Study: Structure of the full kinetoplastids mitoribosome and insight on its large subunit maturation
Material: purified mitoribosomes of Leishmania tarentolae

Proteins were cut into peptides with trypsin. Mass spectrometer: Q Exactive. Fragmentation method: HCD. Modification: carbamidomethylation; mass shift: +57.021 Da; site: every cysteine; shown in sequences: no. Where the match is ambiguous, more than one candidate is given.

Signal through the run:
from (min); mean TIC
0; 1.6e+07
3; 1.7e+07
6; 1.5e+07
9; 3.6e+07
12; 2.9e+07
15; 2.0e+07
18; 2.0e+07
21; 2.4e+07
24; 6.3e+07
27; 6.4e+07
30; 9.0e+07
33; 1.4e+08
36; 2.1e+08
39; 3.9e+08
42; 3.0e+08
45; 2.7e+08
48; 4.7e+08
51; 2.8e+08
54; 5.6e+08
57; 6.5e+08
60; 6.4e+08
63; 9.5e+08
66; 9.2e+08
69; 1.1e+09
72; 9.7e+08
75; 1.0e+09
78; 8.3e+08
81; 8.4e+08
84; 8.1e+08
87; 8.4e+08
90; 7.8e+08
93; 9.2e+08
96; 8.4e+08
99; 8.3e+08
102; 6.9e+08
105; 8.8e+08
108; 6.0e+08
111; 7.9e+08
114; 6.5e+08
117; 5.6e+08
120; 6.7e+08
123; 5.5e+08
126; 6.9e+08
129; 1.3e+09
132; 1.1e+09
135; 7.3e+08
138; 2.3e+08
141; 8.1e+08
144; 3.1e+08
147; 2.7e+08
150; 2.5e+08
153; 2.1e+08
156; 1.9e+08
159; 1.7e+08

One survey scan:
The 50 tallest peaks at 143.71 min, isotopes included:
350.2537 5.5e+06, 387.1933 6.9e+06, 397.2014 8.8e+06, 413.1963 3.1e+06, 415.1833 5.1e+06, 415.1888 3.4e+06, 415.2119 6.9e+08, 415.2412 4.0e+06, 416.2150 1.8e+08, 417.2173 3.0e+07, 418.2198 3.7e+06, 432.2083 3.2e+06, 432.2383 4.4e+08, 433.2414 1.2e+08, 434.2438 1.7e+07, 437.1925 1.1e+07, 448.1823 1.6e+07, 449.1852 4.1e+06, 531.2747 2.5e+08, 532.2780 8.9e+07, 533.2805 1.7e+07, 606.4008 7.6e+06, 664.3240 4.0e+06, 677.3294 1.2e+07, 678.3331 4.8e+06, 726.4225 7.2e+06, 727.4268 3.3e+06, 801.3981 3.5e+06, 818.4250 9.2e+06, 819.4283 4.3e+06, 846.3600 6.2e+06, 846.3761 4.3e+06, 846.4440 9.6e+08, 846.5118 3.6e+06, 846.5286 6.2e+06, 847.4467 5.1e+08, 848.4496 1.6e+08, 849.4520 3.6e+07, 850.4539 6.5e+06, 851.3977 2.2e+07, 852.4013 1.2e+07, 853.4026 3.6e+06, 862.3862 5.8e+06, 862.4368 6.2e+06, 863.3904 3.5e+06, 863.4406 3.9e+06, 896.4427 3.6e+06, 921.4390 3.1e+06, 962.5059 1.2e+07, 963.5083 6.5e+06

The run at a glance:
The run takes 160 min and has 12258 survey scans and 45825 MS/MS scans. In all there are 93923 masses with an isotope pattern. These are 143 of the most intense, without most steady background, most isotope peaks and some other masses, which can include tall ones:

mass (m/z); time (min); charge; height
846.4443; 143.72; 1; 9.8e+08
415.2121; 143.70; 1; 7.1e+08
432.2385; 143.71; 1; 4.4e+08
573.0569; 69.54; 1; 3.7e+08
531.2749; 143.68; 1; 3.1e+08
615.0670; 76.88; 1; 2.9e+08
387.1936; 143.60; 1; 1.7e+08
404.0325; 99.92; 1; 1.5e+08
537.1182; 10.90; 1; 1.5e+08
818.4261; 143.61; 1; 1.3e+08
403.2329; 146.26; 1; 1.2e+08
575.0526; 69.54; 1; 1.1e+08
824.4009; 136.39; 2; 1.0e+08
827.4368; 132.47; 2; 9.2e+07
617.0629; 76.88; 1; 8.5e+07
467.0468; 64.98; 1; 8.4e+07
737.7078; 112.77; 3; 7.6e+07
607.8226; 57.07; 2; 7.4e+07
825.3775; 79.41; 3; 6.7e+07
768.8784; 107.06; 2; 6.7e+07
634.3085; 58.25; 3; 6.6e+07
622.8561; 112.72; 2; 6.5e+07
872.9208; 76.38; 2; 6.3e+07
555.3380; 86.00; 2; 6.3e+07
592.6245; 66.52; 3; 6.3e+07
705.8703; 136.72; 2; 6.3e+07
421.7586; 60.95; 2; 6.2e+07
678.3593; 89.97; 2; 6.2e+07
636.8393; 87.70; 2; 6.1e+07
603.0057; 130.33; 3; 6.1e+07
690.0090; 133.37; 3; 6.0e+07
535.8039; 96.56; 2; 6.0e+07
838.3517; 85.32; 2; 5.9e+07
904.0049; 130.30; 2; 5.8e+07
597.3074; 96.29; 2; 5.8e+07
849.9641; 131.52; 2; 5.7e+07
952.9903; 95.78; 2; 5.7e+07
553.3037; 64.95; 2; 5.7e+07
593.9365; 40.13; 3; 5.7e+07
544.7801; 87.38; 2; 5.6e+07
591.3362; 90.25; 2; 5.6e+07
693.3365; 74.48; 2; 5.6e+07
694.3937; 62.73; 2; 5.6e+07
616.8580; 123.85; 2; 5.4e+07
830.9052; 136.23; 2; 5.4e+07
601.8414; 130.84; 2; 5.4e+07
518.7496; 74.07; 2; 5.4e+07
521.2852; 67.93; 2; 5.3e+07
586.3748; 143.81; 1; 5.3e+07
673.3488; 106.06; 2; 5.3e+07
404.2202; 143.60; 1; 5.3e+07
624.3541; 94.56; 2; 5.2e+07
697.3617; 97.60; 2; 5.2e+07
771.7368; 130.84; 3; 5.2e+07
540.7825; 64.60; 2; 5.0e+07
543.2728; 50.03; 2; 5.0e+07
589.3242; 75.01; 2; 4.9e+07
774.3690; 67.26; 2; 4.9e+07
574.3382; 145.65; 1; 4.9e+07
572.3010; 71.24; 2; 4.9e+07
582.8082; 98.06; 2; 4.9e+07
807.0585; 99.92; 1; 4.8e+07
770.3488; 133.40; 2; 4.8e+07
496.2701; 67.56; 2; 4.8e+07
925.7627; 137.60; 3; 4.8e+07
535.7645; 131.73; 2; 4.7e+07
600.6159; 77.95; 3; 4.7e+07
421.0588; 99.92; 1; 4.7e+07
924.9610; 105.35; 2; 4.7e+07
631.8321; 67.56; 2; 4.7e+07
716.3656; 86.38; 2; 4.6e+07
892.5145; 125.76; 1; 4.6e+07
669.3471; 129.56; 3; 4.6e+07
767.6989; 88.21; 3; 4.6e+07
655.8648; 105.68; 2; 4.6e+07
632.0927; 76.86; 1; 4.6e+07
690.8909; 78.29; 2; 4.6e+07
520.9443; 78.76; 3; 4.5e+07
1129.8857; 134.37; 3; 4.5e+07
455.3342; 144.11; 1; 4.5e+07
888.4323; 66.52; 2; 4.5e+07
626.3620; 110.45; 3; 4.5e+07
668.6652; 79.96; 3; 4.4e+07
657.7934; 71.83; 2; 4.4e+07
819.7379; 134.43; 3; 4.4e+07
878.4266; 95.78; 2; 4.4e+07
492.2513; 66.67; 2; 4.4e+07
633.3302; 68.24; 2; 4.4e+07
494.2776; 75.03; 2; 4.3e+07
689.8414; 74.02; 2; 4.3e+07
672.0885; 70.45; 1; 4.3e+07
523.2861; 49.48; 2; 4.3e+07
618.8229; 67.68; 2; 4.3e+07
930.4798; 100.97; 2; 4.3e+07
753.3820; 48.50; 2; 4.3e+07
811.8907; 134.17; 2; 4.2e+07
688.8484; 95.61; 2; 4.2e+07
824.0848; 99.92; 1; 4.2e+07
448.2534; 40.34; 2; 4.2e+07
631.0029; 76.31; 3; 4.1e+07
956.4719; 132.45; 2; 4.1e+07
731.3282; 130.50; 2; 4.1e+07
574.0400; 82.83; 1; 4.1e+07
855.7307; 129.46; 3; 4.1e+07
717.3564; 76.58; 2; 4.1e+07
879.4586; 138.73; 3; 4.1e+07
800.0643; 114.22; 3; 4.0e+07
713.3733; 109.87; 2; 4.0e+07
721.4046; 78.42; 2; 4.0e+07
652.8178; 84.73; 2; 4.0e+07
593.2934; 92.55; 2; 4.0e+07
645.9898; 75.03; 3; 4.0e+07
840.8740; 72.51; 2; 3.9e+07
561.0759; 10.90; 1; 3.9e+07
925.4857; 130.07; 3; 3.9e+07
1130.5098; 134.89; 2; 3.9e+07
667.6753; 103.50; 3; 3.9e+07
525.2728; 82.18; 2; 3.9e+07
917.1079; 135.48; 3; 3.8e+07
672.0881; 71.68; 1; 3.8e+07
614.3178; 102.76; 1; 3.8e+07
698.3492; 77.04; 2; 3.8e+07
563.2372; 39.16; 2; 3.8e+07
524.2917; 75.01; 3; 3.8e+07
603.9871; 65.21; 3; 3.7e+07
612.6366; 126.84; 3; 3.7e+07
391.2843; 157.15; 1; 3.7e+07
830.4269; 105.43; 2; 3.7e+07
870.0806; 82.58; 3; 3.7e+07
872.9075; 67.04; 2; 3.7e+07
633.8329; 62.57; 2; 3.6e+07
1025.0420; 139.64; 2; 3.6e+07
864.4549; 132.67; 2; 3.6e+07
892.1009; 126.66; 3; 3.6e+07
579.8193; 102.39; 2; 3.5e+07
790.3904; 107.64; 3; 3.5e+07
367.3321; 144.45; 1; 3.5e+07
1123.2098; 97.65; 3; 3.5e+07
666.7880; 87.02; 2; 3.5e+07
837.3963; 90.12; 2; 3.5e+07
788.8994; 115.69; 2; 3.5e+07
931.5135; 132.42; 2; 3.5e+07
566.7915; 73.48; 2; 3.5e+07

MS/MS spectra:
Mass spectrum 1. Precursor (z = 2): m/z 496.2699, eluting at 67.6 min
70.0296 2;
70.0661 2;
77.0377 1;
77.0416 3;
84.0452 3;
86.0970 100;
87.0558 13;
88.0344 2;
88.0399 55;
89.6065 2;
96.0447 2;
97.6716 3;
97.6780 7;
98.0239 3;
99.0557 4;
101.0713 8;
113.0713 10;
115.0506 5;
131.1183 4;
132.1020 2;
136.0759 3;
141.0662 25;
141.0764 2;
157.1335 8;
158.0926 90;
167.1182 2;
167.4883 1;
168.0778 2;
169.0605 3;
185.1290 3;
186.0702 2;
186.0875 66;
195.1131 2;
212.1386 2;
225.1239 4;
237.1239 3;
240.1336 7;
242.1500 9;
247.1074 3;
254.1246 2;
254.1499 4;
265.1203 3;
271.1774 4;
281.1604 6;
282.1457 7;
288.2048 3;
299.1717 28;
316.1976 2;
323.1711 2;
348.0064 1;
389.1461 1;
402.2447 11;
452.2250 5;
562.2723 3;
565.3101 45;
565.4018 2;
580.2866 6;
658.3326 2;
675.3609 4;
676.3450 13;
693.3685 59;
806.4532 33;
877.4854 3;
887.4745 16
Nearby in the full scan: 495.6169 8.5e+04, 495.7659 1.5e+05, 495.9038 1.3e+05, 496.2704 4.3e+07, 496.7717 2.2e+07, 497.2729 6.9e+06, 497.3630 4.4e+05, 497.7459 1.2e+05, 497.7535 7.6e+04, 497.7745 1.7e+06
Ion assignments: 132.10 (y_1 +I), 288.20 (y_2 +R), 402.24 (y_3 +N), 565.31 (y_4 +Y), 693.37 (y_5 +Q), 806.45 (y_6 +L), 877.49 (y_7 +A), 186.09 (b_2 +NA), 299.17 (b_3 +L), 676.35 (y_5-NH3), 168.08 (b_2-H2O), 169.06 (b_2-NH3), 281.16 (b_3-H2O), 282.15 (b_3-NH3), 87.06 (a_1), 158.09 (a_2), 271.18 (a_3), 157.13 (int AL-CO), 185.13 (int AL), 242.15 (int LQ), 562.27 (int QYNR), 84.05 (imm. Q-NH3), 86.10 (imm. L/I), 101.07 (imm. Q), 136.08 (imm. Y)
Likeliest peptide: NALQYNRI [99%]
Protein: Uncharacterized protein (LtaPh_0704600, A0A640K9I7)

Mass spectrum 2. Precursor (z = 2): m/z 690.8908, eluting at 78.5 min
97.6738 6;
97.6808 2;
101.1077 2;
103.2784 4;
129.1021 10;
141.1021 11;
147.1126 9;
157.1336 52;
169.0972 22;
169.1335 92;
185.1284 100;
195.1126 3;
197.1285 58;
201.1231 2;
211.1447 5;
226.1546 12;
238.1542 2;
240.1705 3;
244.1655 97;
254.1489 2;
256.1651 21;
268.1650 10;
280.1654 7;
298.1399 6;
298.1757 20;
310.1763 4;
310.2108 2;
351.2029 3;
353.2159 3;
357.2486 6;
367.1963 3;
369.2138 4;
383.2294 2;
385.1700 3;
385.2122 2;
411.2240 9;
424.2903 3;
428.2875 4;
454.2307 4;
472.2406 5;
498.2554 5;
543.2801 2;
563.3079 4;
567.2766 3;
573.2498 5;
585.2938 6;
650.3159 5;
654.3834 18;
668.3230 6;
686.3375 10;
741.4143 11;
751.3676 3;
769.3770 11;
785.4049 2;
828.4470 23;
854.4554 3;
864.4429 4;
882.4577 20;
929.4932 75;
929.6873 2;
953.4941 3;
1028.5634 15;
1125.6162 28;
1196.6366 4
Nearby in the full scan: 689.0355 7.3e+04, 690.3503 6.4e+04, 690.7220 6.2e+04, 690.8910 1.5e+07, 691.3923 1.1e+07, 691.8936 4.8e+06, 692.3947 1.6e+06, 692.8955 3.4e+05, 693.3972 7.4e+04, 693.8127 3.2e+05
Ion assignments: 147.11 (y_1 +K), 244.17 (y_2 +P), 357.25 (y_3 +I), 428.29 (y_4 +A), 654.38 (y_6 +PE), 741.41 (y_7 +S), 828.45 (y_8 +S), 929.49 (y_9 +T), 1028.56 (y_10 +V), 1125.62 (y_11 +P), 563.31 (y_11++), 185.13 (b_2 +AL), 256.17 (b_3 +A), 353.22 (b_4 +P), 953.49 (b_10), 129.10 (y_1-H2O), 226.15 (y_2-H2O), 238.15 (b_3-H2O), 157.13 (a_2), 141.10 (int AP-CO), 169.10 (int AP), 169.13 (int PV-CO), 197.13 (int PV), 201.12 (int VT), 211.14 (int IP), 268.17 (int APV), 280.17 (int PVT-H2O), 298.14 (int PEA), 298.18 (int PVT), 369.21 (int APVT), 385.17 (int SPEA), 411.22 (int PEAI), 472.24 (int PVTSS), 101.11 (imm. K)
Likeliest peptide: ALAPVTSSPEAIPK [99%]
Protein: GTP-binding protein-like protein (LtaPh_2602600, A0A640KJ98)

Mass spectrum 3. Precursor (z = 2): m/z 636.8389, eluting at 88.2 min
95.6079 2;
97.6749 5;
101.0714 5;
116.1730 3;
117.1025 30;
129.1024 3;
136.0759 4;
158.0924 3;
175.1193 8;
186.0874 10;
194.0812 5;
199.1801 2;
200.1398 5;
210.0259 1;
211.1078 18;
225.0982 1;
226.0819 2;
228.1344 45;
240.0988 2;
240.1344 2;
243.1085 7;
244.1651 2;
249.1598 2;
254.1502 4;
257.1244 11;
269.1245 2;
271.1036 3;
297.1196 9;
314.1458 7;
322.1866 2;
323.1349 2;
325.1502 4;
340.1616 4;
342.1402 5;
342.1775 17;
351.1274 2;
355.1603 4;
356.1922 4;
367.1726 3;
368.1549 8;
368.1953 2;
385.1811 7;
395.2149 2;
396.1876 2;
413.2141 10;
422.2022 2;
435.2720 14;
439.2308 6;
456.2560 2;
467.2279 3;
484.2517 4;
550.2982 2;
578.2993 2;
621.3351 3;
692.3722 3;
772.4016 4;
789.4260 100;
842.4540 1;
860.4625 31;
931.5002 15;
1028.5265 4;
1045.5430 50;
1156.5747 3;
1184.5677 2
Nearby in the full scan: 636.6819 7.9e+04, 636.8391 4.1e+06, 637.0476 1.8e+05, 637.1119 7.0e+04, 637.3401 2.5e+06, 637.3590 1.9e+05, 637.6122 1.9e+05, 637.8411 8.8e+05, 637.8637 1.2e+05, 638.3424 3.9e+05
Ion assignments: 175.12 (y_1 +R), 322.19 (y_2 +F), 435.27 (y_3 +L), 550.30 (y_4 +D), 621.34 (y_5 +A), 692.37 (y_6 +A), 789.43 (y_7 +P), 395.21 (y_7++), 860.46 (y_8 +A), 931.50 (y_9 +A), 1045.54 (y_10 +N), 228.13 (b_2 +VQ), 342.18 (b_3 +N), 413.21 (b_4 +A), 484.25 (b_5 +A), 158.09 (y_1-NH3), 772.40 (y_7-NH3), 842.45 (y_8-H2O), 1156.57 (y_11-NH3), 578.30 (y_11-H2O++), 211.11 (b_2-NH3), 325.15 (b_3-NH3), 396.19 (b_4-NH3), 467.23 (b_5-NH3), 200.14 (a_2), 456.26 (a_5), 186.09 (int NA), 240.13 (int AAP), 243.11 (int QN), 257.12 (int NAA), 314.15 (int QNA), 355.16 (int PAAD), 385.18 (int QNAA), 101.07 (imm. Q)
Likeliest peptide: VQNAAPAADLFR [99%]
Protein: Uncharacterized protein (LtaPh_2706400, A0A640KK59)

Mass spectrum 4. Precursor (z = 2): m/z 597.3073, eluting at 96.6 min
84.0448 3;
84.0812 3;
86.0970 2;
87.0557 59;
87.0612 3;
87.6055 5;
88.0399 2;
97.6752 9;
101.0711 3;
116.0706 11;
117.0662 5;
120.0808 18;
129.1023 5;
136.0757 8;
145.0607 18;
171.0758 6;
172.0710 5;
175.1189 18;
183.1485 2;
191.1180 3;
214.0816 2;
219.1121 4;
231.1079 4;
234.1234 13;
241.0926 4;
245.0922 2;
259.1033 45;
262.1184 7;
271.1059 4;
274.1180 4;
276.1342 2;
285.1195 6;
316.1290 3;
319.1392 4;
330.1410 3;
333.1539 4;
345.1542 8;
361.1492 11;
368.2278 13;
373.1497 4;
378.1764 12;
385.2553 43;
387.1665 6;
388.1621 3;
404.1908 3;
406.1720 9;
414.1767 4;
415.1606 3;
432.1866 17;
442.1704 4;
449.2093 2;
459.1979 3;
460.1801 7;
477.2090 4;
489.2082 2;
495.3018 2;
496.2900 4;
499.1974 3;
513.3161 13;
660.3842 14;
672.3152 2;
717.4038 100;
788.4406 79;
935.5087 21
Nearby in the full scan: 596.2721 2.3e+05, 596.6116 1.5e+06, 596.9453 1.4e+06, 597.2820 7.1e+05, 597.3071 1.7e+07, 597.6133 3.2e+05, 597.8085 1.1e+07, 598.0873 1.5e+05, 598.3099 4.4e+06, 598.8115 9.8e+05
Ion assignments: 175.12 (y_1 +R), 385.26 (y_3 +PL), 513.32 (y_4 +Q), 660.38 (y_5 +F), 717.40 (y_6 +G), 788.44 (y_7 +A), 935.51 (y_8 +F), 145.06 (b_2 +SG), 259.10 (b_3 +N), 406.17 (b_4 +F), 477.21 (b_5 +A), 368.23 (y_3-NH3), 495.30 (y_4-H2O), 496.29 (y_4-NH3), 241.09 (b_3-H2O), 388.16 (b_4-H2O), 459.20 (b_5-H2O), 460.18 (b_5-NH3), 117.07 (a_2), 231.11 (a_3), 378.18 (a_4), 172.07 (int GN), 191.12 (int FA-CO), 219.11 (int FA), 234.12 (int NF-CO), 262.12 (int NF), 276.13 (int FQ), 319.14 (int GNF), 333.15 (int NFA), 404.19 (int AGFQ), 84.04 (imm. Q-NH3), 86.10 (imm. L/I), 87.06 (imm. N), 101.07 (imm. Q), 120.08 (imm. F)
Likeliest peptide: SGNFAGFQPLR [99%]
Protein: Chromosome passenger complex (CPC) protein INCENP N terminal (LtaPh_3539500, A0A640KUY9)

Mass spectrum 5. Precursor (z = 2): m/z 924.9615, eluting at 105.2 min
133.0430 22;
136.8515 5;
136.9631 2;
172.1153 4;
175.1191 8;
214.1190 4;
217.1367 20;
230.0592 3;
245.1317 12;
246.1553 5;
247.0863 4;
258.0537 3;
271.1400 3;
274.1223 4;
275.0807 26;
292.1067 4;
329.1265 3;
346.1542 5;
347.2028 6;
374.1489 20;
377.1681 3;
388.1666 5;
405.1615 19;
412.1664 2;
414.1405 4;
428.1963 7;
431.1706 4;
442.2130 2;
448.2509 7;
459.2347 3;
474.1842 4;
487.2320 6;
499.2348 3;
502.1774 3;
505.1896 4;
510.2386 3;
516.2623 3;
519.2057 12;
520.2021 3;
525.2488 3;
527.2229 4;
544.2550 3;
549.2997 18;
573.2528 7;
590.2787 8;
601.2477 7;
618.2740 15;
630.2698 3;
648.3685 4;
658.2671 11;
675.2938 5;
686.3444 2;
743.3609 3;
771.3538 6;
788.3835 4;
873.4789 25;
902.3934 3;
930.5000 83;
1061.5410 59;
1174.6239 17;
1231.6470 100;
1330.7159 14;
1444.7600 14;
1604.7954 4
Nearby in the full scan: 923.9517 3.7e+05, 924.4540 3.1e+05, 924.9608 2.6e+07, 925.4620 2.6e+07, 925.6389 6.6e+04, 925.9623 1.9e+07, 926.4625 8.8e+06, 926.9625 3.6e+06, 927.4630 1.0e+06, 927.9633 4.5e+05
Ion assignments: 175.12 (y_1 +R), 246.16 (y_2 +A), 347.20 (y_3 +T), 448.25 (y_4 +T), 549.30 (y_5 +T), 648.37 (y_6 +V), 873.48 (y_8 +PQ), 930.50 (y_9 +G), 1061.54 (y_10 +M), 1174.62 (y_11 +L), 1231.65 (y_12 +G), 1330.72 (y_13 +V), 1444.76 (y_14 +N), 1604.80 (y_15 +C), 245.13 (b_2 +ML), 405.16 (b_3 +C), 519.21 (b_4 +N), 618.27 (b_5 +V), 675.29 (b_6 +G), 788.38 (b_7 +L), 502.18 (b_4-NH3), 601.25 (b_5-NH3), 658.27 (b_6-NH3), 771.35 (b_7-NH3), 902.39 (b_8-NH3), 217.14 (a_2), 377.17 (a_3), 590.28 (a_5), 214.12 (int NV), 247.09 (int CN-CO), 271.14 (int NVG), 274.12 (int LC), 275.08 (int CN), 374.15 (int CNV), 388.17 (int LCN), 431.17 (int CNVG), 487.23 (int LCNV), 133.04 (imm. C(cam))
Likeliest peptide: MLCNVGLMGPQVTTTAR [99%]
Protein: Uncharacterized protein (LtaPh_2830000, A0A640KL84)

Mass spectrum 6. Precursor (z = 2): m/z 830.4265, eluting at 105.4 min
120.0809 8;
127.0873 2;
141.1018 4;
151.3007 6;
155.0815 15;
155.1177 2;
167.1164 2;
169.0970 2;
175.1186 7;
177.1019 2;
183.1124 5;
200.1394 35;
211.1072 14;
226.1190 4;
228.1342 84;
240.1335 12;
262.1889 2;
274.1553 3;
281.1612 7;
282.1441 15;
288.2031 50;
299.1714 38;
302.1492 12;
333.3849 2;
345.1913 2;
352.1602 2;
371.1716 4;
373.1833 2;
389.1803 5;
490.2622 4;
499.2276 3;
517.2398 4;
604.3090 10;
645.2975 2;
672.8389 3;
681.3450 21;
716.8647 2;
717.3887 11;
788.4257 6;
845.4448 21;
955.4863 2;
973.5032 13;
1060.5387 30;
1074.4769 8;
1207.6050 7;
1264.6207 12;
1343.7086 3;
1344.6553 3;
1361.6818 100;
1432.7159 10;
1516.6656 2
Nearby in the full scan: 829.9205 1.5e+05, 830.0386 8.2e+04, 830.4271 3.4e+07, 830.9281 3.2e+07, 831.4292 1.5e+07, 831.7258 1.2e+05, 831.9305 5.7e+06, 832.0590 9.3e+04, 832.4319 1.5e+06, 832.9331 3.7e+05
Ion assignments: 175.12 (y_1 +R), 288.20 (y_2 +L), 490.26 (y_4 +SD), 604.31 (y_5 +N), 717.39 (y_6 +L), 788.43 (y_7 +A), 845.44 (y_8 +G), 973.50 (y_9 +Q), 1060.54 (y_10 +S), 1207.61 (y_11 +F), 1264.62 (y_12 +G), 1361.68 (y_13 +P), 681.35 (y_13++), 1432.72 (y_14 +A), 716.86 (y_14++), 228.13 (b_2 +NL), 299.17 (b_3 +A), 955.49 (y_9-H2O), 1344.66 (y_13-NH3), 211.11 (b_2-NH3), 281.16 (b_3-H2O), 282.14 (b_3-NH3), 200.14 (a_2), 127.09 (int PG-CO), 141.10 (int AP-CO), 155.08 (int PG), 169.10 (int AP), 226.12 (int APG), 302.15 (int PGF), 389.18 (int PGFS), 517.24 (int PGFSQ), 120.08 (imm. F)
Likeliest peptide: NLAPGFSQGALNSDLR [99%]
Protein: Uncharacterized protein (LtaPh_2710600, A0A640KKI3)

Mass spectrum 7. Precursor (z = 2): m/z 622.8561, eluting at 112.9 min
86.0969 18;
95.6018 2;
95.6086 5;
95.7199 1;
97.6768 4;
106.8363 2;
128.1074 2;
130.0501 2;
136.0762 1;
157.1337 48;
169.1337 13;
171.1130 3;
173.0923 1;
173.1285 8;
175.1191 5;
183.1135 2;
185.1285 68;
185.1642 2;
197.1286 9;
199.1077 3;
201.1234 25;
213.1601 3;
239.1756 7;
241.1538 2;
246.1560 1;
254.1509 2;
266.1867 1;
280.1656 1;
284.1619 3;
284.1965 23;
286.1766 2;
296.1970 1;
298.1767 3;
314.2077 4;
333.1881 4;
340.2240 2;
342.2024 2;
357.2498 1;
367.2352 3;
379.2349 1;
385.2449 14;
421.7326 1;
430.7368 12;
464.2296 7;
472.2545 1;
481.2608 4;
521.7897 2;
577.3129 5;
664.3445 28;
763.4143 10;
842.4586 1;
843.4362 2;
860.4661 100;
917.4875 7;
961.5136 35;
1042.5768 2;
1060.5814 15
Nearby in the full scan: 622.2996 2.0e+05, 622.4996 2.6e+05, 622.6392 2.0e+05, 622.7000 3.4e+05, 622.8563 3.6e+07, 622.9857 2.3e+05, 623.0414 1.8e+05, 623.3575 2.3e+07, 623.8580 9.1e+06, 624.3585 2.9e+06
Ion assignments: 175.12 (y_1 +R), 246.16 (y_2 +A), 333.19 (y_3 +S), 464.23 (y_4 +M), 577.31 (y_5 +L), 664.34 (y_6 +S), 763.41 (y_7 +V), 860.47 (y_8 +P), 430.74 (y_8++), 961.51 (y_9 +T), 481.26 (y_9++), 1060.58 (y_10 +V), 185.13 (b_2 +AL), 284.20 (b_3 +V), 385.24 (b_4 +T), 842.46 (y_8-H2O), 843.44 (y_8-NH3), 421.73 (y_8-H2O++), 472.25 (y_9-H2O++), 1042.58 (y_10-H2O), 521.79 (y_10-H2O++), 266.19 (b_3-H2O), 367.24 (b_4-H2O), 157.13 (a_2), 357.25 (a_4), 169.13 (int PV-CO), 171.11 (int TP-CO), 173.13 (int VT-CO), 183.11 (int VT-H2O), 185.16 (int LV-CO), 197.13 (int PV), 199.11 (int TP), 201.12 (int VT), 213.16 (int LV), 280.17 (int VTP-H2O), 284.16 (int PVS), 296.20 (int LVT-H2O), 298.18 (int VTP), 314.21 (int LVT), 86.10 (imm. L/I)
Likeliest peptide: ALVTPVSLMSAR [99%]
Protein: Uncharacterized protein (LtaPh_1507700, A0A640KDV4)

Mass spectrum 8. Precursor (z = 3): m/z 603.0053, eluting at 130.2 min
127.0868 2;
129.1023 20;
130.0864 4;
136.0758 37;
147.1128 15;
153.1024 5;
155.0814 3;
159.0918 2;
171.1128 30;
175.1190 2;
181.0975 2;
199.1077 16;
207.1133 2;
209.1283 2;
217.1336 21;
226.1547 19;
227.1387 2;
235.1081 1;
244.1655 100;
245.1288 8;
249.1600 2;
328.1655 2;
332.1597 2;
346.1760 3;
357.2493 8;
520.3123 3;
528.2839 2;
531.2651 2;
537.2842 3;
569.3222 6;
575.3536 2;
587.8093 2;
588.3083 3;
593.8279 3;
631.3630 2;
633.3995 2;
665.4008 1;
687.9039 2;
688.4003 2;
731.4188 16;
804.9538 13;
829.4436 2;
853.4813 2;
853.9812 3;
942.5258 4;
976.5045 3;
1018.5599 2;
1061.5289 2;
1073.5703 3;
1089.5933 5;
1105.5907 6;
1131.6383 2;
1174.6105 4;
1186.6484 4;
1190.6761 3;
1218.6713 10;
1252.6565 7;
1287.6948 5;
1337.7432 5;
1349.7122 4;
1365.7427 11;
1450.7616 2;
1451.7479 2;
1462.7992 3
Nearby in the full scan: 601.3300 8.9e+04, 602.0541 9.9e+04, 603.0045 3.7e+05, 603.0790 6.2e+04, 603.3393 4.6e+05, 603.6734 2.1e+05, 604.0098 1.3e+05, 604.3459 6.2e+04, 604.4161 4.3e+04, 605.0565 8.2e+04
Ion assignments: 147.11 (y_1 +K), 244.17 (y_2 +P), 357.25 (y_3 +L), 520.31 (y_4 +Y), 633.40 (y_5 +L), 631.36 (y_10++), 687.90 (y_11++ +L), 731.42 (y_12++ +S), 804.95 (y_13++ +F), 853.48 (y_14++ +P), 569.32 (y_14+++), 199.11 (b_2 +TP), 346.18 (b_3 +F), 1061.53 (b_9), 531.27 (b_9++), 1174.61 (b_10 +L), 587.81 (b_10++), 1287.69 (b_11 +L), 1450.76 (b_12 +Y), 129.10 (y_1-H2O), 130.09 (y_1-NH3), 226.15 (y_2-H2O), 227.14 (y_2-NH3), 181.10 (b_2-H2O), 328.17 (b_3-H2O), 528.28 (b_5-H2O), 171.11 (a_2), 207.11 (int FS-CO), 217.13 (int PF-CO), 235.11 (int FS), 245.13 (int PF), 332.16 (int PFS), 136.08 (imm. Y), 588.31 (b_10++ isotope), 688.40 (y_11++ isotope), 853.98 (y_14++ isotope)
Likeliest peptide: TPFSLTREELLYLPK [99%]
Protein: Uncharacterized protein (LtaPh_2409100, A0A640KI98)

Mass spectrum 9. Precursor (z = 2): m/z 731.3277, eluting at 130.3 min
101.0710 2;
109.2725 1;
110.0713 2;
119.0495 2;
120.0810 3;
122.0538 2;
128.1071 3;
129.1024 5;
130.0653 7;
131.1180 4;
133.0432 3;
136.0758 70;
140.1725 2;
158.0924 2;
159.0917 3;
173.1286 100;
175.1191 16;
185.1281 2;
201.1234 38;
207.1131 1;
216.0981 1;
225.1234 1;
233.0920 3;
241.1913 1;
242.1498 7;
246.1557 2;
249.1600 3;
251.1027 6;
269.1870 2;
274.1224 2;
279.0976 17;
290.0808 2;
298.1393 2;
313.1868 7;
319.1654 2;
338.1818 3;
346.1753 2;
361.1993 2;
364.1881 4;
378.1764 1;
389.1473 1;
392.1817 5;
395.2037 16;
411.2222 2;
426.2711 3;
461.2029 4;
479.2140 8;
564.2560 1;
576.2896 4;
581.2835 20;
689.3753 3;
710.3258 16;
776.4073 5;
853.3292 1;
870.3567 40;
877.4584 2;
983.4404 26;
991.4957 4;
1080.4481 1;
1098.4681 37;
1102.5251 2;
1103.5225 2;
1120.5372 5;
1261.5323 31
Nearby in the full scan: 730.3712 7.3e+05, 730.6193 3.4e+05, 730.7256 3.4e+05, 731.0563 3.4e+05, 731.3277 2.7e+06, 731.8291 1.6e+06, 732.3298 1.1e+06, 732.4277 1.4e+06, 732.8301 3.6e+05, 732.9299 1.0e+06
Ion assignments: 175.12 (y_1 +R), 338.18 (y_2 +Y), 395.20 (y_3 +G), 581.28 (y_4 +W), 710.33 (y_5 +E), 870.36 (y_6 +C), 983.44 (y_7 +L), 1098.47 (y_8 +D), 1261.53 (y_9 +Y), 201.12 (b_2 +SL), 364.19 (b_3 +Y), 479.21 (b_4 +D), 158.09 (y_1-NH3), 378.18 (y_3-NH3), 564.26 (y_4-NH3), 853.33 (y_6-NH3), 1080.45 (y_8-H2O), 346.18 (b_3-H2O), 461.20 (b_4-H2O), 173.13 (a_2), 251.10 (int YD-CO), 274.12 (int LC), 279.10 (int YD), 290.08 (int CE), 389.15 (int DLC), 392.18 (int LYD), 133.04 (imm. C(cam)), 136.08 (imm. Y), 159.09 (imm. W)
Likeliest peptide: SLYDLCEWGYR [99%]
Protein: Small ribosomal subunit protein mS29 (LtaPh_1200400, A0A640KGW8)

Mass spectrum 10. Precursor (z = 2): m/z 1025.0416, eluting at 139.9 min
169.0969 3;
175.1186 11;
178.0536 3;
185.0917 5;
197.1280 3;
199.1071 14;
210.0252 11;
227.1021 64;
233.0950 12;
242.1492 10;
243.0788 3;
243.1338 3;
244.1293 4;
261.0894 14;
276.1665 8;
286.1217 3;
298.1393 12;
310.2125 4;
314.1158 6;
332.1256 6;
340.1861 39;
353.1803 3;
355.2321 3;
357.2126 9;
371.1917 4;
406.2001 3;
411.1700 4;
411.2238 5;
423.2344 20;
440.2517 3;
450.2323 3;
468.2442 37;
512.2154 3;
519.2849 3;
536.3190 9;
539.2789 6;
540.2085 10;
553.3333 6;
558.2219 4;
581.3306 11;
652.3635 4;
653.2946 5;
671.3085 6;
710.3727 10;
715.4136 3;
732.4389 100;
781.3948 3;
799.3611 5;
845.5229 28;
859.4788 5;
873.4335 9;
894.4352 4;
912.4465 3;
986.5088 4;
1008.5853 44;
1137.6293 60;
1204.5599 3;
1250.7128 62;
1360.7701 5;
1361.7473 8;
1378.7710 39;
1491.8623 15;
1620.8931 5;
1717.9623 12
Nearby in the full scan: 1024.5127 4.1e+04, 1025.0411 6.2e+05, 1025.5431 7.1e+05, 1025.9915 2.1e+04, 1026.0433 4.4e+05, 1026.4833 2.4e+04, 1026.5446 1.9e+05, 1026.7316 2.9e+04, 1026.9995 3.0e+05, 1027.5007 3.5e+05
Ion assignments: 175.12 (y_1 +R), 276.17 (y_2 +T), 423.23 (y_3 +F), 536.32 (y_4 +I), 732.44 (y_6 +PV), 845.52 (y_7 +I), 1008.59 (y_8 +Y), 1137.63 (y_9 +E), 1250.71 (y_10 +L), 1378.77 (y_11 +Q), 1491.86 (y_12 +L), 1620.89 (y_13 +E), 1717.96 (y_14 +P), 859.48 (y_14++), 261.09 (b_2 +EM), 332.13 (b_3 +A), 558.22 (b_5 +PE), 671.31 (b_6 +L), 799.36 (b_7 +Q), 912.45 (b_8 +L), 1204.56 (b_10 +EY), 715.41 (y_6-NH3), 1360.77 (y_11-H2O), 1361.75 (y_11-NH3), 243.08 (b_2-H2O), 314.12 (b_3-H2O), 411.17 (b_4-H2O), 540.21 (b_5-H2O), 653.29 (b_6-H2O), 894.44 (b_8-H2O), 233.10 (a_2), 169.10 (int AP), 197.13 (int PV), 199.11 (int PE-CO), 227.10 (int PE), 242.15 (int LQ), 243.13 (int EL), 298.14 (int APE), 310.21 (int IPV), 340.19 (int PEL), 353.18 (int ELQ-H2O), 355.23 (int LQL), 371.19 (int ELQ), 411.22 (int APEL), 468.24 (int PELQ), 581.33 (int PELQL), 710.37 (int PELQLE)
Likeliest peptide: EMAPELQLEYIPVIFTR [99%]
Protein: Uncharacterized protein (LtaPh_3028000, A0A640KTM2)

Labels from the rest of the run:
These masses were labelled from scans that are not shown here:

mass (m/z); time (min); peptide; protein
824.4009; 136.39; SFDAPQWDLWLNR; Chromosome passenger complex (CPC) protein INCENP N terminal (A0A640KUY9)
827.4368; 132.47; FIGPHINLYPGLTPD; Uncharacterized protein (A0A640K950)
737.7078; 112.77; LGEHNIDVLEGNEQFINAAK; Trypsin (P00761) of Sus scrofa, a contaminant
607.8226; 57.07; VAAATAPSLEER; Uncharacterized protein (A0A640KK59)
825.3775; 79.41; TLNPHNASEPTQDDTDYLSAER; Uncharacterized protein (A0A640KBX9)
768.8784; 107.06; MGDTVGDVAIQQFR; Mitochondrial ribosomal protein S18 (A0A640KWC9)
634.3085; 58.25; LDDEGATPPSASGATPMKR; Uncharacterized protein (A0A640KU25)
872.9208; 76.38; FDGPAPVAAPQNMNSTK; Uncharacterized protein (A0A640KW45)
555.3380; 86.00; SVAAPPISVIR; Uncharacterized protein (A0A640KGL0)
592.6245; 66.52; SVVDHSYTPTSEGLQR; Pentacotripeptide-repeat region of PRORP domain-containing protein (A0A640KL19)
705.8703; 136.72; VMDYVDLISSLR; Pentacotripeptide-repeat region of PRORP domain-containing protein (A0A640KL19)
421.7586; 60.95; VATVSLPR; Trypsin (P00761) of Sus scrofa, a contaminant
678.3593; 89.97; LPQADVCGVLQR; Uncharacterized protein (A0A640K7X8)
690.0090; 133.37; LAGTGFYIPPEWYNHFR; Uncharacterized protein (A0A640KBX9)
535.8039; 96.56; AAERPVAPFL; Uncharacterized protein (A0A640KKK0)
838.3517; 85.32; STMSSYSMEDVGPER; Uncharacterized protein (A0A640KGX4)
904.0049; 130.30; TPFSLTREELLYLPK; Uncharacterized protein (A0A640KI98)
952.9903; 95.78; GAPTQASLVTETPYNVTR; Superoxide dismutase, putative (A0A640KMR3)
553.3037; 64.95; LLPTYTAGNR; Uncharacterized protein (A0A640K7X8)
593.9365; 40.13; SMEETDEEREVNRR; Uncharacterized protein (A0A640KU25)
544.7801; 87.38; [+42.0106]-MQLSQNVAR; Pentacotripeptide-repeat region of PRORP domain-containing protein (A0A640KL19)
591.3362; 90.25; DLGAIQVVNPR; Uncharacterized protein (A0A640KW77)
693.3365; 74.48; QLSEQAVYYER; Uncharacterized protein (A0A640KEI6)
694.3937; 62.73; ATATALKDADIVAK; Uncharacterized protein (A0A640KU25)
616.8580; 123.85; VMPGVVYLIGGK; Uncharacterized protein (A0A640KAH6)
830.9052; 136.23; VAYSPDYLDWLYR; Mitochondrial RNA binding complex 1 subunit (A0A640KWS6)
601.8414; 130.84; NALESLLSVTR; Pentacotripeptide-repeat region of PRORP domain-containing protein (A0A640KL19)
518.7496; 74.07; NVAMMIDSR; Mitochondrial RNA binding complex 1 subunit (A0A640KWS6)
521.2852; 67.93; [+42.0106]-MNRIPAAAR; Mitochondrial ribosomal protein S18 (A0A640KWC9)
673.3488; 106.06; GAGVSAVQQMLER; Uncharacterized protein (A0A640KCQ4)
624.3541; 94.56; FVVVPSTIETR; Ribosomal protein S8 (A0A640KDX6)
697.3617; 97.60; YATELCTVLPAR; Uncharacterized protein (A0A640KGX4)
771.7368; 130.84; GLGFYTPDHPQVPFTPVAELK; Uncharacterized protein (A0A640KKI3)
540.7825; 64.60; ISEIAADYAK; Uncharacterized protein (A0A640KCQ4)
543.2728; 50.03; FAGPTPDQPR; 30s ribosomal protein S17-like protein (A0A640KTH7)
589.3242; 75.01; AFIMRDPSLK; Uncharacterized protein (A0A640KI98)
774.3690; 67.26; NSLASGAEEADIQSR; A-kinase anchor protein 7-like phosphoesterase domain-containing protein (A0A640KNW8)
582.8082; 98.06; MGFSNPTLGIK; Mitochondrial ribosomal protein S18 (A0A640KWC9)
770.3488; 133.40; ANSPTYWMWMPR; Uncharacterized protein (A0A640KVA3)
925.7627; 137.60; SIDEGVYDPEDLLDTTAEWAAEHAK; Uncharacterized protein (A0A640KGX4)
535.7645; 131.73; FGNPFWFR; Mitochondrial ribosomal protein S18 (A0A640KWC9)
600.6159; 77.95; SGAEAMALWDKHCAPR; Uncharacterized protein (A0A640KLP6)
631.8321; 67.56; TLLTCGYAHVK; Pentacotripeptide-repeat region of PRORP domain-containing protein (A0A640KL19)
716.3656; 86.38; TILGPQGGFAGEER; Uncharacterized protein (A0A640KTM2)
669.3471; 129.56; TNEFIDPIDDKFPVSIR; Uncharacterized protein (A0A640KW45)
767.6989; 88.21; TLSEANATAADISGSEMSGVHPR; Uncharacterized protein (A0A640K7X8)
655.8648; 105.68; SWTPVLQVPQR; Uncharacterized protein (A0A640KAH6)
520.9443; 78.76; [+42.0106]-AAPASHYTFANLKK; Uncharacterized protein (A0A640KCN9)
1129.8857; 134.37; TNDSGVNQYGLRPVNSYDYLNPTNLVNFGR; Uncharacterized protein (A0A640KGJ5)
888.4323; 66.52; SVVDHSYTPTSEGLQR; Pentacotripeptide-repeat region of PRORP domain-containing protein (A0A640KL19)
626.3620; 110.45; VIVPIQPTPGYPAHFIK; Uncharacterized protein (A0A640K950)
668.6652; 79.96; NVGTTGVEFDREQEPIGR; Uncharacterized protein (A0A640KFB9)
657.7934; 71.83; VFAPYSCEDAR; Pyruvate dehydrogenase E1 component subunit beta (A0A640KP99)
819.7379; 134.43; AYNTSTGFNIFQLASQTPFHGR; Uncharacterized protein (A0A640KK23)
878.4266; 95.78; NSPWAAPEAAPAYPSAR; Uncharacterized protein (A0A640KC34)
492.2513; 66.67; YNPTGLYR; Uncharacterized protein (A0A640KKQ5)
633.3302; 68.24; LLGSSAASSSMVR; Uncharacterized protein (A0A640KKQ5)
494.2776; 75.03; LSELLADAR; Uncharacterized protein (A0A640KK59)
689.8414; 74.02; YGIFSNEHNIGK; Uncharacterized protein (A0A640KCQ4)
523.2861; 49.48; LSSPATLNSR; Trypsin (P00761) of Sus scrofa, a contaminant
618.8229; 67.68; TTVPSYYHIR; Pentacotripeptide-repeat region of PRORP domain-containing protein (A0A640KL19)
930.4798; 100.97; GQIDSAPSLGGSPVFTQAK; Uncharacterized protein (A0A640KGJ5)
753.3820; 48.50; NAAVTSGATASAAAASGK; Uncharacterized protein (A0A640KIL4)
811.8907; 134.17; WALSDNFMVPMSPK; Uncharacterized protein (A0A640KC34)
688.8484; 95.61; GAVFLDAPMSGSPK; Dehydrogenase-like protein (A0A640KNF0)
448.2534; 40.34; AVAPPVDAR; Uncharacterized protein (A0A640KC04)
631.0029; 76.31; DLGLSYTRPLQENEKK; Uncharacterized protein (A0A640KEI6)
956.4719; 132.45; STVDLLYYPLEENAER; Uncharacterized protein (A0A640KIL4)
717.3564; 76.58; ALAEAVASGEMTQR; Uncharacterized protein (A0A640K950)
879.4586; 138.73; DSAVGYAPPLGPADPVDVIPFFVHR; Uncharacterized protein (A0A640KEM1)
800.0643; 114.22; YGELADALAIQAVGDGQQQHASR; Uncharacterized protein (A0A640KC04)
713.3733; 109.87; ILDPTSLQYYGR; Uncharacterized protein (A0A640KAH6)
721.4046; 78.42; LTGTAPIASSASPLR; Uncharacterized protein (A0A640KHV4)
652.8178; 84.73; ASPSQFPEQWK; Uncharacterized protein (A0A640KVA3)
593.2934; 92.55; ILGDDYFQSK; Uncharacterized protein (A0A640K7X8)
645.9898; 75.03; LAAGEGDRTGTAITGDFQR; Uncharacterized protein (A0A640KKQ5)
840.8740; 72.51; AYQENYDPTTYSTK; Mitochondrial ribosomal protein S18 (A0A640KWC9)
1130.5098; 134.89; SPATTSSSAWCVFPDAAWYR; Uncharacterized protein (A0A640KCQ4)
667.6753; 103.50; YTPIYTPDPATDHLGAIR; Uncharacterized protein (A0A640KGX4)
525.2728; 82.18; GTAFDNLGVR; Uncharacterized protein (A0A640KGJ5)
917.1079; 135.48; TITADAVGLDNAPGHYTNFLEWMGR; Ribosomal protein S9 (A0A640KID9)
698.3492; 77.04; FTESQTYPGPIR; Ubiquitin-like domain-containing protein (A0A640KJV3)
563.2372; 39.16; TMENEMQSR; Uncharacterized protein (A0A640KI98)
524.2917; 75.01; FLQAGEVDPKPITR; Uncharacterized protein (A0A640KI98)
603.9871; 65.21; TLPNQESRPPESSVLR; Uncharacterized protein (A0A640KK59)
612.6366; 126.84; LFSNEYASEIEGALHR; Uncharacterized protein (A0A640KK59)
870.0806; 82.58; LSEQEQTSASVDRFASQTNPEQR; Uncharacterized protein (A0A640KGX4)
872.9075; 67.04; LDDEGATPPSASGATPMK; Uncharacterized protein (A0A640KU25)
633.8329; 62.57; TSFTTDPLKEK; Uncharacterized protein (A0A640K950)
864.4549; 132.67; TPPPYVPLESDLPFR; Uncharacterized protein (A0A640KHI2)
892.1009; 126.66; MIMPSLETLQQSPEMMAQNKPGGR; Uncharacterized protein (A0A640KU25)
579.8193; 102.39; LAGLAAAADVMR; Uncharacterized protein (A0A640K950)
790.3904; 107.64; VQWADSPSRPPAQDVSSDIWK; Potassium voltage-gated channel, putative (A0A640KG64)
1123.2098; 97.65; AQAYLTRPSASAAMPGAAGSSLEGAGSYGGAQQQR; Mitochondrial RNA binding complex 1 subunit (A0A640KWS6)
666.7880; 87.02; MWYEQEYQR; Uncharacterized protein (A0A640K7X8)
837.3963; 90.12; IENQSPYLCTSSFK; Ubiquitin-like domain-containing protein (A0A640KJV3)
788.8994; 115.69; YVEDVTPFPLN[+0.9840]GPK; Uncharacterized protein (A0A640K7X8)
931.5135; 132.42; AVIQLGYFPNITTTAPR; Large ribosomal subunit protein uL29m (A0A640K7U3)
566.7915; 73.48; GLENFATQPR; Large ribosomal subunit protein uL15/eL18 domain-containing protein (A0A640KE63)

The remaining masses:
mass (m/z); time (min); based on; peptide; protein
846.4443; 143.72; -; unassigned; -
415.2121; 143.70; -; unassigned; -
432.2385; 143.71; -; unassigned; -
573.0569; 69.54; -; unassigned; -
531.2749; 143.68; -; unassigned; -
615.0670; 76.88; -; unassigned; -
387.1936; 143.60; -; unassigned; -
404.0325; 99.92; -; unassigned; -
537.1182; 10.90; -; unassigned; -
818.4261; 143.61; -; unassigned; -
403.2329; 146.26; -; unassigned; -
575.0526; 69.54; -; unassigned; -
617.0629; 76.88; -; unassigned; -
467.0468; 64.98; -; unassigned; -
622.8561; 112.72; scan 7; ALVTPVSLMSAR; Uncharacterized protein (A0A640KDV4)
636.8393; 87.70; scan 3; VQNAAPAADLFR; Uncharacterized protein (A0A640KK59)
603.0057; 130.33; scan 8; TPFSLTREELLYLPK; Uncharacterized protein (A0A640KI98)
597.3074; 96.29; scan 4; SGNFAGFQPLR; Chromosome passenger complex (CPC) protein INCENP N terminal (A0A640KUY9)
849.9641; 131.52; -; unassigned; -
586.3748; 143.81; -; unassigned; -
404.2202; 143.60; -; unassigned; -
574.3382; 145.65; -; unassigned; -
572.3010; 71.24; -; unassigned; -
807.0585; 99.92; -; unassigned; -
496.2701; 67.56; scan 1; NALQYNRI; Uncharacterized protein (A0A640K9I7)
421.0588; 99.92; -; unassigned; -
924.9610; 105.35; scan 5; MLCNVGLMGPQVTTTAR; Uncharacterized protein (A0A640KL84)
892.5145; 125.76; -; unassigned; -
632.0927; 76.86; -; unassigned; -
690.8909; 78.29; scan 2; ALAPVTSSPEAIPK; GTP-binding protein-like protein (A0A640KJ98)
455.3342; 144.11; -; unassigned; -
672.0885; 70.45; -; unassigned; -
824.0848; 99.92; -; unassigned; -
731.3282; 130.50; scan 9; SLYDLCEWGYR; Small ribosomal subunit protein mS29 (A0A640KGW8)
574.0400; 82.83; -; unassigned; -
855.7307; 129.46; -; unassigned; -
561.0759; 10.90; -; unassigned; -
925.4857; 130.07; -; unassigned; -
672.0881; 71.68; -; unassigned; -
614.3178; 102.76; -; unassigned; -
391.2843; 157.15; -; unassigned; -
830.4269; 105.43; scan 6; NLAPGFSQGALNSDLR; Uncharacterized protein (A0A640KKI3)
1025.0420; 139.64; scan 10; EMAPELQLEYIPVIFTR; Uncharacterized protein (A0A640KTM2)
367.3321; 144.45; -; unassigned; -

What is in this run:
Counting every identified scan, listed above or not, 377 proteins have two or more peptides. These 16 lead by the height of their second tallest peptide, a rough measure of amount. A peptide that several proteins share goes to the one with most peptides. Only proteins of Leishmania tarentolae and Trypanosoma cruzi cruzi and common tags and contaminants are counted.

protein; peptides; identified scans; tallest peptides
Pentacotripeptide-repeat region of PRORP domain-containing protein (LtaPh_2904451, A0A640KL19); 58; 281; 6.3e+07 6.3e+07 5.6e+07
Trypsin (P00761, Sus scrofa), a common contaminant; 5; 23; 7.6e+07 6.2e+07 4.3e+07
Uncharacterized protein (LtaPh_2706400, A0A640KK59); 80; 325; 7.4e+07 6.1e+07 4.3e+07
Uncharacterized protein (LtaPh_1500700, A0A640KBX9); 32; 154; 6.7e+07 6.0e+07 2.3e+07
Chromosome passenger complex (CPC) protein INCENP N terminal (LtaPh_3539500, A0A640KUY9); 65; 232; 1.0e+08 5.8e+07 2.8e+07
Uncharacterized protein (LtaPh_3535400, A0A640KU25); 37; 180; 6.6e+07 5.7e+07 5.6e+07
Uncharacterized protein (LtaPh_0503500, A0A640K7X8); 40; 166; 6.2e+07 5.7e+07 4.6e+07
Mitochondrial RNA binding complex 1 subunit (LtaPh_3327400, A0A640KWS6); 72; 306; 5.4e+07 5.4e+07 3.5e+07
Mitochondrial ribosomal protein S18 (LtaPh_3623400, A0A640KWC9); 39; 186; 6.7e+07 5.3e+07 4.9e+07
Uncharacterized protein (LtaPh_2209500, A0A640KGX4); 81; 349; 5.9e+07 5.2e+07 4.8e+07
Uncharacterized protein (LtaPh_1612200, A0A640KCQ4); 134; 538; 5.3e+07 5.0e+07 4.3e+07
Uncharacterized protein (LtaPh_2409100, A0A640KI98); 76; 290; 6.1e+07 4.9e+07 3.8e+07
Uncharacterized protein (LtaPh_3300100, A0A640KW45); 40; 181; 6.3e+07 4.6e+07 1.7e+07
Uncharacterized protein (LtaPh_0801200, A0A640KAH6); 21; 128; 5.4e+07 4.6e+07 4.0e+07
Uncharacterized protein (LtaPh_0302100, A0A640K950); 34; 141; 9.2e+07 4.5e+07 4.1e+07
Uncharacterized protein (LtaPh_2719700, A0A640KKQ5); 127; 601; 4.4e+07 4.4e+07 4.0e+07